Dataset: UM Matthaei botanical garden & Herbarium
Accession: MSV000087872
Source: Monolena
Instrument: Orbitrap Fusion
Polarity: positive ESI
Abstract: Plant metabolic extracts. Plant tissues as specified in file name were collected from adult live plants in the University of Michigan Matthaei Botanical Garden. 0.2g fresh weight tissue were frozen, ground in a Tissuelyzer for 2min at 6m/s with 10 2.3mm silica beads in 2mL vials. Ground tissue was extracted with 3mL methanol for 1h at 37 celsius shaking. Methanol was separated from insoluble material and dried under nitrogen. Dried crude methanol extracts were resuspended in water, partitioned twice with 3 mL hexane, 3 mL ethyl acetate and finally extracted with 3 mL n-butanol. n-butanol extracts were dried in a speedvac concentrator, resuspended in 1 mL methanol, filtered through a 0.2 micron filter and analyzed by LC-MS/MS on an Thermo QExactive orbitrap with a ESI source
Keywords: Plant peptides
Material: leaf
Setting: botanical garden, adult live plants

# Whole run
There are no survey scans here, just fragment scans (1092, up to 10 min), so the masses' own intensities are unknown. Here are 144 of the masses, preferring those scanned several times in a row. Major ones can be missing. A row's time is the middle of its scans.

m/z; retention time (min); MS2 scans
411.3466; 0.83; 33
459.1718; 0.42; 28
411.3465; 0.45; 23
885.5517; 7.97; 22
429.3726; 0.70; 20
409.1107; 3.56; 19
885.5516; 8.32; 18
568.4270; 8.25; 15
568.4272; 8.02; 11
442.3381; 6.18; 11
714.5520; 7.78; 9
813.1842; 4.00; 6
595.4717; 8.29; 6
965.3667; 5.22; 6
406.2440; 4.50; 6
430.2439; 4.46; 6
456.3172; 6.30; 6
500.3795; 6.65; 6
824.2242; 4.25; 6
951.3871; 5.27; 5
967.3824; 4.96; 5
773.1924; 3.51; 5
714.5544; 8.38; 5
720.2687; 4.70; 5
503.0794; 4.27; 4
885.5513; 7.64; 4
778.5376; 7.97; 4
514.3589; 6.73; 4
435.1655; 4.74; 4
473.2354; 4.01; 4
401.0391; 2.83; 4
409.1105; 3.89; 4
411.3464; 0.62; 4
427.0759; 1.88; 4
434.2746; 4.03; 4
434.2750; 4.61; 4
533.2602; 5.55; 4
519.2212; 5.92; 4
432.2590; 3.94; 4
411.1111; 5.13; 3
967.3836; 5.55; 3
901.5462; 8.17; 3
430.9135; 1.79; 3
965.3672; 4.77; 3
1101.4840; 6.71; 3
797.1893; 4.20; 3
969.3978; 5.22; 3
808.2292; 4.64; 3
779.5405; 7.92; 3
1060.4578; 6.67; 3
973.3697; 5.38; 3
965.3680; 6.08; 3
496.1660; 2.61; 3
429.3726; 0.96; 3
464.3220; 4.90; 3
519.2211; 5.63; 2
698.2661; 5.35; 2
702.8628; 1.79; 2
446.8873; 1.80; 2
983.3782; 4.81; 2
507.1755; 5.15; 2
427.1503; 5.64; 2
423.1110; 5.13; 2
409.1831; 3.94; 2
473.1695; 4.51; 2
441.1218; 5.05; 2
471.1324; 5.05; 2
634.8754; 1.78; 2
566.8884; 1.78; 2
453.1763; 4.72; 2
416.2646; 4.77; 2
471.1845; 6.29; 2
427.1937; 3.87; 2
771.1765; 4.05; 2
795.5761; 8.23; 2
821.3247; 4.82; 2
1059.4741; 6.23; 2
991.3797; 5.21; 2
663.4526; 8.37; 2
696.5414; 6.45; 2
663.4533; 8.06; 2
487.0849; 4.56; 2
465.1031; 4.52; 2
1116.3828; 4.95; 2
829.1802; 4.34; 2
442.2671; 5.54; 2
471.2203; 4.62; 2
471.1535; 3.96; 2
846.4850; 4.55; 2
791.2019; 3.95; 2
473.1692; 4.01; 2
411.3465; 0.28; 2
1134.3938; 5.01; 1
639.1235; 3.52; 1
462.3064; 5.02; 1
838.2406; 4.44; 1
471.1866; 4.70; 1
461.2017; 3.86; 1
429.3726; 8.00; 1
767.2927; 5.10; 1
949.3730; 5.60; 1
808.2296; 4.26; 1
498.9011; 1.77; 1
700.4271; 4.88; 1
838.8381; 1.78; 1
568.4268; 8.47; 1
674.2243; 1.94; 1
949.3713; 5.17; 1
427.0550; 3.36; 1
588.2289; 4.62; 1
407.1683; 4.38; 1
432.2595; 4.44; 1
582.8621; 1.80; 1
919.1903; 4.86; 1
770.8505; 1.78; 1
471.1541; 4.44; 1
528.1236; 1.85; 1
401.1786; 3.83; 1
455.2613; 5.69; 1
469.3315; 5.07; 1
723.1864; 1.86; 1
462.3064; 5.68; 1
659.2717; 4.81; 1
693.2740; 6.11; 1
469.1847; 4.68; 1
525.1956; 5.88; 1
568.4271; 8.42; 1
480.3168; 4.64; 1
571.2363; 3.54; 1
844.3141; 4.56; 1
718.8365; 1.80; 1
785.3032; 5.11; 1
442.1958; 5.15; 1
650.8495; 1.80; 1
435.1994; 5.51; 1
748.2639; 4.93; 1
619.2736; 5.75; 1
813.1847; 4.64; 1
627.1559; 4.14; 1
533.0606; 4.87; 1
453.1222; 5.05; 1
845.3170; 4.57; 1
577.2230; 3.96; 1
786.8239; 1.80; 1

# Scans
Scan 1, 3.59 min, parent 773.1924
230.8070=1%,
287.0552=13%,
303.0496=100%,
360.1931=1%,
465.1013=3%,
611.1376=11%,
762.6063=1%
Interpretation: Ion C36H37O19+, likely [M]+ of C36H37O19; structure open. Class: Flavonoids.
Chance of each structure for C36H37O19 [M]+:
  10% O=C(C=Cc1ccc(O)cc1)OCC1OC(Oc2cc3c(OC4OC(CO)C(O)C(O)C4O)cc(O)cc3[o+]c2-c2cc(O)c(O)c(O)c2)C(O)C(O)C1O
  90% something else
Annotated peaks:
  287.0552 C15H11O6+
  303.0496 C15H11O7+
  611.1376 C30H27O14+

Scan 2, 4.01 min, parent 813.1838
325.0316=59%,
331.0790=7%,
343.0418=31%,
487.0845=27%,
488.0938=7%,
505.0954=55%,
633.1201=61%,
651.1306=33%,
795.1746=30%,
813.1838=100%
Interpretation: Ion C36H38NaO20+, likely [M+Na]+ of C36H38O20; structure open.
Annotated peaks:
  325.0316 C15H10NaO7+
  331.0790 C15H16NaO7+
  343.0418 C15H12NaO8+
  487.0845 C21H20NaO12+
  633.1201 C30H26NaO14+
  651.1306 C30H28NaO15+
  795.1746 C36H36NaO19+ loss of H2O
  813.1838 C36H38NaO20+ (precursor)

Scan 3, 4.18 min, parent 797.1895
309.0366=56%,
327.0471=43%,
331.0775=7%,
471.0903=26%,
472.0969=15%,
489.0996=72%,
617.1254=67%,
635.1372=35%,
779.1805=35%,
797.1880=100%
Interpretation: Tentatively O=C(C=Cc1ccc(O)cc1)OCC1OC(OC2=C(c3cc(O)c(O)c(O)c3)OC3C=C(O)C=C(OC4OC(CO)C(O)C(O)C4O)C3=C2)C(O)C(O)C1O or a related isomer (C36H38O19, [M+Na]+). Class: Cinnamic acids and derivatives.
Annotated peaks:
  309.0366 C15H10NaO6+
  327.0471 C15H12NaO7+
  331.0775 C15H16NaO7+
  472.0969 C21H21NaO11+•
  489.0996 C21H22NaO12+
  617.1254 C30H26NaO13+
  635.1372 C30H28NaO14+
  779.1805 C36H36NaO18+ loss of H2O
  797.1880 C36H38NaO19+ (precursor)

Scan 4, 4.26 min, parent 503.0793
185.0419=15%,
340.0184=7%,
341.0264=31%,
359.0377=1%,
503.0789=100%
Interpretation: Tentatively Myricetin-3-O-galactoside, O=c1c(OC2OC(CO)C(O)C(O)C2O)c(-c2cc(O)c(O)c(O)c2)oc2cc(O)cc(O)c12 or a related isomer (C21H20O13, [M+Na]+). Class: Flavonoids.
Annotated peaks:
  185.0419 C6H10NaO5+
  340.0184 C15H9NaO8+•
  341.0264 C15H10NaO8+
  503.0789 C21H20NaO13+ (precursor)

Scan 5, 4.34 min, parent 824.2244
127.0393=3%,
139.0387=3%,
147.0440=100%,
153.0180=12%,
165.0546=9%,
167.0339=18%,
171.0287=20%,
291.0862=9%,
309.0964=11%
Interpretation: Ion C36H42NO21+, likely [M+NH4]+ of C36H38O21; structure open.
Annotated peaks:
  147.0440 C9H7O2+
  153.0180 C7H5O4+
  165.0546 C9H9O3+
  167.0339 C8H7O4+
  171.0287 C7H7O5+
  291.0862 C15H15O6+
  309.0964 C15H17O7+

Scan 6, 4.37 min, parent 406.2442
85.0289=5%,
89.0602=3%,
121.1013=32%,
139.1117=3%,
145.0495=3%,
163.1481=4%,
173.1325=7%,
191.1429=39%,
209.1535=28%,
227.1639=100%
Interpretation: Ion C19H36NO8+, likely [M+NH4]+ of C19H32O8; structure open.
Annotated peaks:
  85.0289 C4H5O2+
  121.1013 C9H13+
  163.1481 C12H19+
  173.1325 C13H17+
  191.1429 C13H19O+
  209.1535 C13H21O2+
  227.1639 C13H23O3+

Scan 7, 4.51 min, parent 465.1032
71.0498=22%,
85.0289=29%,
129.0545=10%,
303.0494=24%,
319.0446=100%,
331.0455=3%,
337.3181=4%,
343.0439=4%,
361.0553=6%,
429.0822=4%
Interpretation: Level 2: Myricitrin | C21H20O12 | [M+H]+ | Oc1cc(O)cc2oc(-c3cc(O)c(O)c(O)c3)c(OC3OC(C)C(O)C(O)C3O)c(=O)c12 A positional isomer or stereoisomer could give the same spectrum.
Annotated peaks:
  71.0498 C4H7O+
  85.0289 C4H5O2+
  129.0545 C6H9O3+
  303.0494 C15H11O7+
  319.0446 C15H11O8+
  331.0455 C16H11O8+
  361.0553 C17H13O9+
  429.0822 C21H17O10+ loss of 2 H2O

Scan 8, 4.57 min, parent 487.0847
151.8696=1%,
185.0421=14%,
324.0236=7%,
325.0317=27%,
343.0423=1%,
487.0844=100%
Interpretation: Comes out with scan 7, and the two masses fit one molecule, C21H20O12, as [M+H]+ there and [M+Na]+ here. Without that clue: Tentatively Hyperoside, O=c1c(OC2OC(CO)C(O)C(O)C2O)c(-c2ccc(O)c(O)c2)oc2cc(O)cc(O)c12 or a related isomer (C21H20O12, [M+Na]+). Class: Flavonoids.
Annotated peaks:
  185.0421 C6H10NaO5+
  324.0236 C15H9NaO7+•
  325.0317 C15H10NaO7+
  487.0844 C21H20NaO12+ (precursor)

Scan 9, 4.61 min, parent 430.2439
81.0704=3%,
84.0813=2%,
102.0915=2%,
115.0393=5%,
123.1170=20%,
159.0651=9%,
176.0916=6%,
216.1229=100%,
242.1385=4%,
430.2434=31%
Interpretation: [M+H]+ of C21H35NO8, probably COC(=O)CCC(=O)OCCN1C(C)(C)CC(OC(=O)CCC(=O)OC)CC1(C)C. Class: Carboxylic acids and derivatives.
Chance of each structure for C21H35NO8 [M+H]+:
  77% COC(=O)CCC(=O)OCCN1C(C)(C)CC(OC(=O)CCC(=O)OC)CC1(C)C
  23% something else
Annotated peaks:
  115.0393 C5H7O3+
  123.1170 C9H15+
  159.0651 C7H11O4+
  176.0916 C7H14NO4+
  216.1229 C10H18NO4+
  242.1385 C12H20NO4+
  430.2434 C21H36NO8+ (precursor)

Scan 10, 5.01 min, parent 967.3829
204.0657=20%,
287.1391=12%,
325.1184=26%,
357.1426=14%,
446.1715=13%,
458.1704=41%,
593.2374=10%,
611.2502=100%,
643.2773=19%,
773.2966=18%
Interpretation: Ion C47H59N4O18+, likely [M+H]+ of C47H58N4O18; structure open. Class: Tetrapyrroles and derivatives.
Chance of each structure for C47H58N4O18 [M+H]+:
  16% C=CC1=C(C)C(=Cc2[nH]c(C3c4[nH]c(Cc5[nH]c(C=O)c(C)c5CCOC5OC(CO)C(O)C(O)C5O)c(C)c4C(=O)C3C(=O)OC)c(CCC(=O)OC3OC(CO)C(O)C(O)C3O)c2C)NC1=O (in silico)
  84% something else
Annotated peaks:
  204.0657 C11H10NO3+
  287.1391 C16H19N2O3+
  325.1184 C18H17N2O4+
  446.1715 C25H24N3O5+
  458.1704 C26H24N3O5+
  643.2773 C35H39N4O8+

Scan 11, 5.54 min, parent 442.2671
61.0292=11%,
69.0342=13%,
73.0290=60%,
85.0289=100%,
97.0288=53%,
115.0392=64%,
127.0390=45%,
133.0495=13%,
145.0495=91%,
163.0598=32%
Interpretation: Neutral formula C19H36O10 ([M+NH4]+); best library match 2-octoxy-6-[[(2S,3R,4S,5R)-3,4,5-trihydroxyoxan-2-yl]oxymethyl]oxane-3,4,5-triol, SMILES C(CCCCC)CCOC1OC(COC2OCC(O)C(O)C2O)C(O)C(O)C1O. A positional isomer or stereoisomer could give the same spectrum. (Fatty Acyls).
Annotated peaks:
  61.0292 C2H5O2+
  69.0342 C4H5O+
  73.0290 C3H5O2+
  85.0289 C4H5O2+
  97.0288 C5H5O2+
  115.0392 C5H7O3+
  127.0390 C6H7O3+
  133.0495 C5H9O4+
  145.0495 C6H9O4+
  163.0598 C6H11O5+

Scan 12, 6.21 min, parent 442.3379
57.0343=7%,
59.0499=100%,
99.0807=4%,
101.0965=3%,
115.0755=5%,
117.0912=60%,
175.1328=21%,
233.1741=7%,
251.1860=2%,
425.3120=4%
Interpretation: [M+NH4]+ of C21H44O8, probably PPG (7), CC(O)COC(C)COC(C)COC(C)COC(C)COC(C)COC(C)CO. Class: Organooxygen compounds.
Chance of each structure for C21H44O8 [M+NH4]+:
  86% PPG (7), CC(O)COC(C)COC(C)COC(C)COC(C)COC(C)COC(C)CO
  3% CC(O)COCC(C)OCC(C)OCC(C)OCC(C)OCC(C)OCC(C)O
  11% something else
Annotated peaks:
  57.0343 C3H5O+
  59.0499 C3H7O+
  115.0755 C6H11O2+
  117.0912 C6H13O2+
  175.1328 C9H19O3+
  233.1741 C12H25O4+

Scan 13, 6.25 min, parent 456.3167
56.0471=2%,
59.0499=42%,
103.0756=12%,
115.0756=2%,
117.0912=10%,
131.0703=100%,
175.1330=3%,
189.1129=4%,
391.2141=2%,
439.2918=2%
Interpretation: Ion C21H46NO9+, likely [M+NH4]+ of C21H42O9; structure open. Class: Organooxygen compounds.
Chance of each structure for C21H42O9 [M+NH4]+:
  15% CC(O)COC(C)COC(C)COC(C)COC(C)COC(C)COC(C)C(=O)O (in silico)
  5% CC(O)COC(C)COC(C)COC(C)COC(C)COC(C)COCCC(=O)O
  80% something else
Annotated peaks:
  59.0499 C3H7O+
  103.0756 C5H11O2+
  117.0912 C6H13O2+
  131.0703 C6H11O3+

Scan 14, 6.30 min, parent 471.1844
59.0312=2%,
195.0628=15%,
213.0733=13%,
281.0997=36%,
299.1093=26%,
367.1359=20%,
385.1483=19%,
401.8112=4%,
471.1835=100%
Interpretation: [M+Na]+ of C20H32O11, probably CC(O)CC(=O)OC(C)CC(=O)OC(C)CC(=O)OC(C)CC(=O)OC(C)CC(=O)O. Class: Carboxylic acids and derivatives.
Chance of each structure for C20H32O11 [M+Na]+:
  78% CC(O)CC(=O)OC(C)CC(=O)OC(C)CC(=O)OC(C)CC(=O)OC(C)CC(=O)O
  22% something else
Annotated peaks:
  195.0628 C8H12NaO4+
  213.0733 C8H14NaO5+
  281.0997 C12H18NaO6+
  299.1093 C12H20NaO7+
  367.1359 C16H24NaO8+
  471.1835 C20H32NaO11+ (precursor)

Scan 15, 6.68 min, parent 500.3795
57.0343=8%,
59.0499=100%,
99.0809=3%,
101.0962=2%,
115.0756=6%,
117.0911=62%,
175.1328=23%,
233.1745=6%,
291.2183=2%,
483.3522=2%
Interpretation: [M+NH4]+ of C24H50O9, probably PPG (8), CC(O)COC(C)COC(C)COC(C)COC(C)COC(C)COC(C)COC(C)CO. Class: Organooxygen compounds.
Chance of each structure for C24H50O9 [M+NH4]+:
  72% PPG (8), CC(O)COC(C)COC(C)COC(C)COC(C)COC(C)COC(C)COC(C)CO
  6% CC(O)COC(C)COC(C)COC(C)COCC(C)OCC(C)OCC(C)OCC(C)O
  22% something else
Annotated peaks:
  57.0343 C3H5O+
  59.0499 C3H7O+
  115.0756 C6H11O2+
  117.0911 C6H13O2+
  175.1328 C9H19O3+
  233.1745 C12H25O4+

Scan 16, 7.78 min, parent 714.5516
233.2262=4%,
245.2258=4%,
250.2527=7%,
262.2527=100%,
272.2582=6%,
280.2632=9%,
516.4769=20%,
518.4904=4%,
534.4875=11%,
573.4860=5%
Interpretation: A weak lead: HexCer 34:2;O3, C40H75NO9, [M+H]+.
Annotated peaks:
  233.2262 C17H29+
  245.2258 C18H29+
  250.2527 C17H32N+
  262.2527 C18H32N+
  272.2582 C16H34NO2+
  280.2632 C18H34NO+
  516.4769 C34H62NO2+
  534.4875 C34H64NO3+
  573.4860 C37H65O4+

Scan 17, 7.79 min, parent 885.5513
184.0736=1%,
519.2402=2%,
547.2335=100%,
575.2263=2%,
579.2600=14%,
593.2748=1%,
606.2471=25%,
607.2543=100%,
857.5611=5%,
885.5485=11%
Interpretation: Tentatively Pheophytin-b, C=Cc1c(C)c2cc3nc(c4c5[nH]c(cc6nc(cc1[nH]2)C(C=O)=C6CC)c(C)c5C(=O)C4C(=O)OC)C(CCC(=O)OCC=C(C)CCCC(C)CCCC(C)CCCC(C)C)C3C or a related isomer (C55H72N4O6, [M+H]+). Class: Tetrapyrroles and derivatives.
Annotated peaks:
  547.2335 C33H31N4O4+
  579.2600 C34H35N4O5+
  606.2471 C35H34N4O6+•
  607.2543 C35H35N4O6+
  857.5611 C54H73N4O5+ loss of CO
  885.5485 C55H73N4O6+ (precursor)

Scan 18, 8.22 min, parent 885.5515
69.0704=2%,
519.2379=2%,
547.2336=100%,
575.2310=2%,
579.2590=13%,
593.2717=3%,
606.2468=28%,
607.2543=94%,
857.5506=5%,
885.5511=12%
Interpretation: Tentatively Pheophytin-b, C=Cc1c(C)c2cc3nc(c4c5[nH]c(cc6nc(cc1[nH]2)C(C=O)=C6CC)c(C)c5C(=O)C4C(=O)OC)C(CCC(=O)OCC=C(C)CCCC(C)CCCC(C)CCCC(C)C)C3C or a related isomer (C55H72N4O6, [M+H]+). Class: Tetrapyrroles and derivatives.
Annotated peaks:
  547.2336 C33H31N4O4+
  579.2590 C34H35N4O5+
  606.2468 C35H34N4O6+•
  607.2543 C35H35N4O6+
  885.5511 C55H73N4O6+ (precursor)

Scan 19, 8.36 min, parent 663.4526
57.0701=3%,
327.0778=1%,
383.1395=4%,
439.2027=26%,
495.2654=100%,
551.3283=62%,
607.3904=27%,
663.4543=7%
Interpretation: Neutral formula C42H63O4P ([M+H]+); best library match Tris(2,4-di-tert-butylphenyl)phosphate, SMILES CC(C)(C)c1ccc(OP(=O)(Oc2ccc(C(C)(C)C)cc2C(C)(C)C)Oc2ccc(C(C)(C)C)cc2C(C)(C)C)c(C(C)(C)C)c1.
Annotated peaks:
  383.1395 C22H24O4P+
  439.2027 C26H32O4P+
  495.2654 C30H40O4P+
  551.3283 C34H48O4P+
  607.3904 C38H56O4P+ loss of C4H8
  663.4543 C42H64O4P+ (precursor)

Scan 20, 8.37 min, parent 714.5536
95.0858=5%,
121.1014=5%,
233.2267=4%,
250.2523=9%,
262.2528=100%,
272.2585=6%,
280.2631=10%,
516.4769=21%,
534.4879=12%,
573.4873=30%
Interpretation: A weak lead: HexCer 34:2;O3, C40H75NO9, [M+H]+.
Annotated peaks:
  95.0858 C7H11+
  121.1014 C9H13+
  233.2267 C17H29+
  250.2523 C17H32N+
  262.2528 C18H32N+
  272.2585 C16H34NO2+
  280.2631 C18H34NO+
  516.4769 C34H62NO2+
  534.4879 C34H64NO3+
  573.4873 C37H65O4+

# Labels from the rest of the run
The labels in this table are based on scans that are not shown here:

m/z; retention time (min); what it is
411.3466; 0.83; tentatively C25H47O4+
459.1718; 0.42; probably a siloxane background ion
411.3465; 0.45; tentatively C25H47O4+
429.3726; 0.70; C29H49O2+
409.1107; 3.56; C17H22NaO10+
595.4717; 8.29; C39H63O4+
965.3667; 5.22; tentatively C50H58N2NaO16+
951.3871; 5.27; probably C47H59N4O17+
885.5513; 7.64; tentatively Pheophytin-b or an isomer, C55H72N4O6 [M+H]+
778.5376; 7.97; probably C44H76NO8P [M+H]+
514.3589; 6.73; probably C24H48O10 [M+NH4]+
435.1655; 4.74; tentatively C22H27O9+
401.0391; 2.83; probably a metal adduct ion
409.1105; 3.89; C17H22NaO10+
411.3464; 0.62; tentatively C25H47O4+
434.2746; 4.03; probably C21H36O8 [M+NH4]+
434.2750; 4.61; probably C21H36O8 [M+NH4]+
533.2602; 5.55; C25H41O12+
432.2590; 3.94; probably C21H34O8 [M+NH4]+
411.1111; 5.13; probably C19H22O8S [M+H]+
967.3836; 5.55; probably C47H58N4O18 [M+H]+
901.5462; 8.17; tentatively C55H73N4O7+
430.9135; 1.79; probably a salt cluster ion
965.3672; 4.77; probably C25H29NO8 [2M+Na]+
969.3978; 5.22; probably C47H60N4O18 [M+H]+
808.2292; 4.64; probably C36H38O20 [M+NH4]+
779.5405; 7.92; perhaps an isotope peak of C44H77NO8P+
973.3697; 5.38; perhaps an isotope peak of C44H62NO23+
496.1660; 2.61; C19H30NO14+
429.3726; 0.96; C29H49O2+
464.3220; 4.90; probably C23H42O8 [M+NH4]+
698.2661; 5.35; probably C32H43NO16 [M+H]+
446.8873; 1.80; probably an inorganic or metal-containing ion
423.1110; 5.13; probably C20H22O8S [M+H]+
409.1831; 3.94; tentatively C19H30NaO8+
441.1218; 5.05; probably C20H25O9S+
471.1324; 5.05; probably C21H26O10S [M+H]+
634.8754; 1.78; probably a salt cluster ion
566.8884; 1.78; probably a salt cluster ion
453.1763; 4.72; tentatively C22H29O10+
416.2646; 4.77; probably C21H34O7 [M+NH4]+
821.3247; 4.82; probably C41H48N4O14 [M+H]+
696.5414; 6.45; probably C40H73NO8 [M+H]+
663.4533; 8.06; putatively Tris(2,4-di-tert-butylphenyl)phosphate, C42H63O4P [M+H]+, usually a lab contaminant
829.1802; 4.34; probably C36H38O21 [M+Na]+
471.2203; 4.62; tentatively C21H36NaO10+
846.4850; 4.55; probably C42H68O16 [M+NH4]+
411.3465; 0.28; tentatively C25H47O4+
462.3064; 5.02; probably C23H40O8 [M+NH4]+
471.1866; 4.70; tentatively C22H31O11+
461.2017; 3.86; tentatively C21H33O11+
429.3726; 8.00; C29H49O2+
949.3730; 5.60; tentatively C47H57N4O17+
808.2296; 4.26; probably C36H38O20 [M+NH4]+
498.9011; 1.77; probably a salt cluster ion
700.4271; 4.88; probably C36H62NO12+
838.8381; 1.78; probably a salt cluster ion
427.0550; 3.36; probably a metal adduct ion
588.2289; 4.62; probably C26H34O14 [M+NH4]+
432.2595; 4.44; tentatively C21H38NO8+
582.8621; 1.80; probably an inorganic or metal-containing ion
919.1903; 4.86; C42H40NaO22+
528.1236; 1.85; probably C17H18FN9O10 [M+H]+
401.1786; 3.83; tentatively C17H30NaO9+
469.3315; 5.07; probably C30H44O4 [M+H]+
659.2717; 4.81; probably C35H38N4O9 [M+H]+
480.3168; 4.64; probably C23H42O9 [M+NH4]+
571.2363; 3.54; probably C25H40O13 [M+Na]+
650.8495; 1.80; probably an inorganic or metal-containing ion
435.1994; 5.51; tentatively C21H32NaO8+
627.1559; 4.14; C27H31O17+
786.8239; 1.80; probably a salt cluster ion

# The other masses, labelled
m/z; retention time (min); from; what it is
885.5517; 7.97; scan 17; tentatively Pheophytin-b or an isomer, C55H72N4O6 [M+H]+
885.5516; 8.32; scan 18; tentatively Pheophytin-b or an isomer, C55H72N4O6 [M+H]+
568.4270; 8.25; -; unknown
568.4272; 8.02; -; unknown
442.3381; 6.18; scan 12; likely PPG (7), C21H44O8 [M+NH4]+, usually a lab contaminant
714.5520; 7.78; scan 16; tentatively HexCer 34:2;O3, C40H75NO9 [M+H]+
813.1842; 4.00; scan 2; probably C36H38O20 [M+Na]+
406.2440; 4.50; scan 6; probably C19H32O8 [M+NH4]+
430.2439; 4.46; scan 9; likely COC(=O)CCC(=O)OCCN1C(C)(C)CC(OC(=O)CCC(=O)OC)CC1(C)C, C21H35NO8 [M+H]+, usually a lab contaminant
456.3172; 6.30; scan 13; probably C21H42O9 [M+NH4]+
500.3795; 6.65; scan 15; likely PPG (8), C24H50O9 [M+NH4]+, usually a lab contaminant
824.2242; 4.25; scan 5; probably C36H38O21 [M+NH4]+
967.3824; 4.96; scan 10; probably C47H58N4O18 [M+H]+
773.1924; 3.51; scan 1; probably C36H37O19 [M]+
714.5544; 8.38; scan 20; tentatively HexCer 34:2;O3, C40H75NO9 [M+H]+
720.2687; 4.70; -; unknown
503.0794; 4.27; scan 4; tentatively Myricetin-3-O-galactoside or an isomer, C21H20O13 [M+Na]+
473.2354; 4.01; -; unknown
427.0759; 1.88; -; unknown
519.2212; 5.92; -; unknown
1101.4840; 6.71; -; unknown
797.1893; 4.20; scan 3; tentatively O=C(C=Cc1ccc(O)cc1)OCC1OC(OC2=C(c3cc(O)c(O)c(O)c3)OC3C=C(O)C=C(OC4OC(CO)C(O)C(O)C4O)C3=C2)C(O)C(O)C1O or an isomer, C36H38O19 [M+Na]+
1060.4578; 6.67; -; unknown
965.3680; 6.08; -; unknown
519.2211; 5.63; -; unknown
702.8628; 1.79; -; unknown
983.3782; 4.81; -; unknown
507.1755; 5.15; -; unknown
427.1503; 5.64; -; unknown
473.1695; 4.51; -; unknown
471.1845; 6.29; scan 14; likely CC(O)CC(=O)OC(C)CC(=O)OC(C)CC(=O)OC(C)CC(=O)OC(C)CC(=O)O, C20H32O11 [M+Na]+
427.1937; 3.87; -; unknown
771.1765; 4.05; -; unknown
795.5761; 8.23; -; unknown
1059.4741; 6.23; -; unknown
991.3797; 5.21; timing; probably [M+Na]+ of the molecule that gives 969.3978 (C47H60N4O18)
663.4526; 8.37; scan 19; putatively Tris(2,4-di-tert-butylphenyl)phosphate, C42H63O4P [M+H]+, usually a lab contaminant
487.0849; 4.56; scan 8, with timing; tentatively Hyperoside or an isomer, C21H20O12 [M+Na]+, though it may just be [M+Na]+ of the molecule that gives 465.1031 (putatively Myricitrin or an isomer)
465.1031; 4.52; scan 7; putatively Myricitrin or an isomer, C21H20O12 [M+H]+
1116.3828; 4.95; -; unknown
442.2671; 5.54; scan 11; putatively 2-octoxy-6-[[(2S,3R,4S,5R)-3,4,5-trihydroxyoxan-2-yl]oxymethyl]oxane-3,4,5-triol or an isomer, C19H36O10 [M+NH4]+
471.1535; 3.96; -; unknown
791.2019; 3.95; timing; probably [M+H]+ of the molecule that gives 813.1842 (C36H38O20)
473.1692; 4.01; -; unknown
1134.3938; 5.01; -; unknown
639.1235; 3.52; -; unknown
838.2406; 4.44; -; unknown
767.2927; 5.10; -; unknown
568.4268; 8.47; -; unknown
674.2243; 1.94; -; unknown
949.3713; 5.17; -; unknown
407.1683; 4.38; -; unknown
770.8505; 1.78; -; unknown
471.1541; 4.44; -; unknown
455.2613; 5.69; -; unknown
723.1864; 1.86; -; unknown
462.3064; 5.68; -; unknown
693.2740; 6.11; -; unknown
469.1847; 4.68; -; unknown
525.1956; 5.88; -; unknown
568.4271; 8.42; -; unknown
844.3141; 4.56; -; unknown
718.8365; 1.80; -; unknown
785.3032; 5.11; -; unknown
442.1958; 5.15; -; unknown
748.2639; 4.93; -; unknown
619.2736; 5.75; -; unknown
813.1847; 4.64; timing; probably [M+Na]+ of the molecule that gives 808.2292 (C36H38O20)
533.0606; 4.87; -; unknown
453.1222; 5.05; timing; probably [M+H-H2O]+ of the molecule that gives 471.1324 (C21H26O10S)
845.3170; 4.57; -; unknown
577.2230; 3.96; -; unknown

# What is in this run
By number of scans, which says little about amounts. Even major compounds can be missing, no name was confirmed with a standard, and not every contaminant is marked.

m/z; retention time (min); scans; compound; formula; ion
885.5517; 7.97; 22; tentatively Pheophytin-b or an isomer; C55H72N4O6; [M+H]+
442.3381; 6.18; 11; likely PPG (7), usually a lab contaminant; C21H44O8; [M+NH4]+
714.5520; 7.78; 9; tentatively HexCer 34:2;O3; C40H75NO9; [M+H]+
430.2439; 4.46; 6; likely COC(=O)CCC(=O)OCCN1C(C)(C)CC(OC(=O)CCC(=O)OC)CC1(C)C, usually a lab contaminant; C21H35NO8; [M+H]+
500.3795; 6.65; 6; likely PPG (8), usually a lab contaminant; C24H50O9; [M+NH4]+
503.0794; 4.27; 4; tentatively Myricetin-3-O-galactoside or an isomer; C21H20O13; [M+Na]+
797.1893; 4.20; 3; tentatively O=C(C=Cc1ccc(O)cc1)OCC1OC(OC2=C(c3cc(O)c(O)c(O)c3)OC3C=C(O)C=C(OC4OC(CO)C(O)C(O)C4O)C3=C2)C(O)C(O)C1O or an isomer; C36H38O19; [M+Na]+
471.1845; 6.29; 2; likely CC(O)CC(=O)OC(C)CC(=O)OC(C)CC(=O)OC(C)CC(=O)OC(C)CC(=O)O; C20H32O11; [M+Na]+
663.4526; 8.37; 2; putatively Tris(2,4-di-tert-butylphenyl)phosphate, usually a lab contaminant; C42H63O4P; [M+H]+
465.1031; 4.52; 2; putatively Myricitrin or an isomer; C21H20O12; [M+H]+
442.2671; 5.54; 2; putatively 2-octoxy-6-[[(2S,3R,4S,5R)-3,4,5-trihydroxyoxan-2-yl]oxymethyl]oxane-3,4,5-triol or an isomer; C19H36O10; [M+NH4]+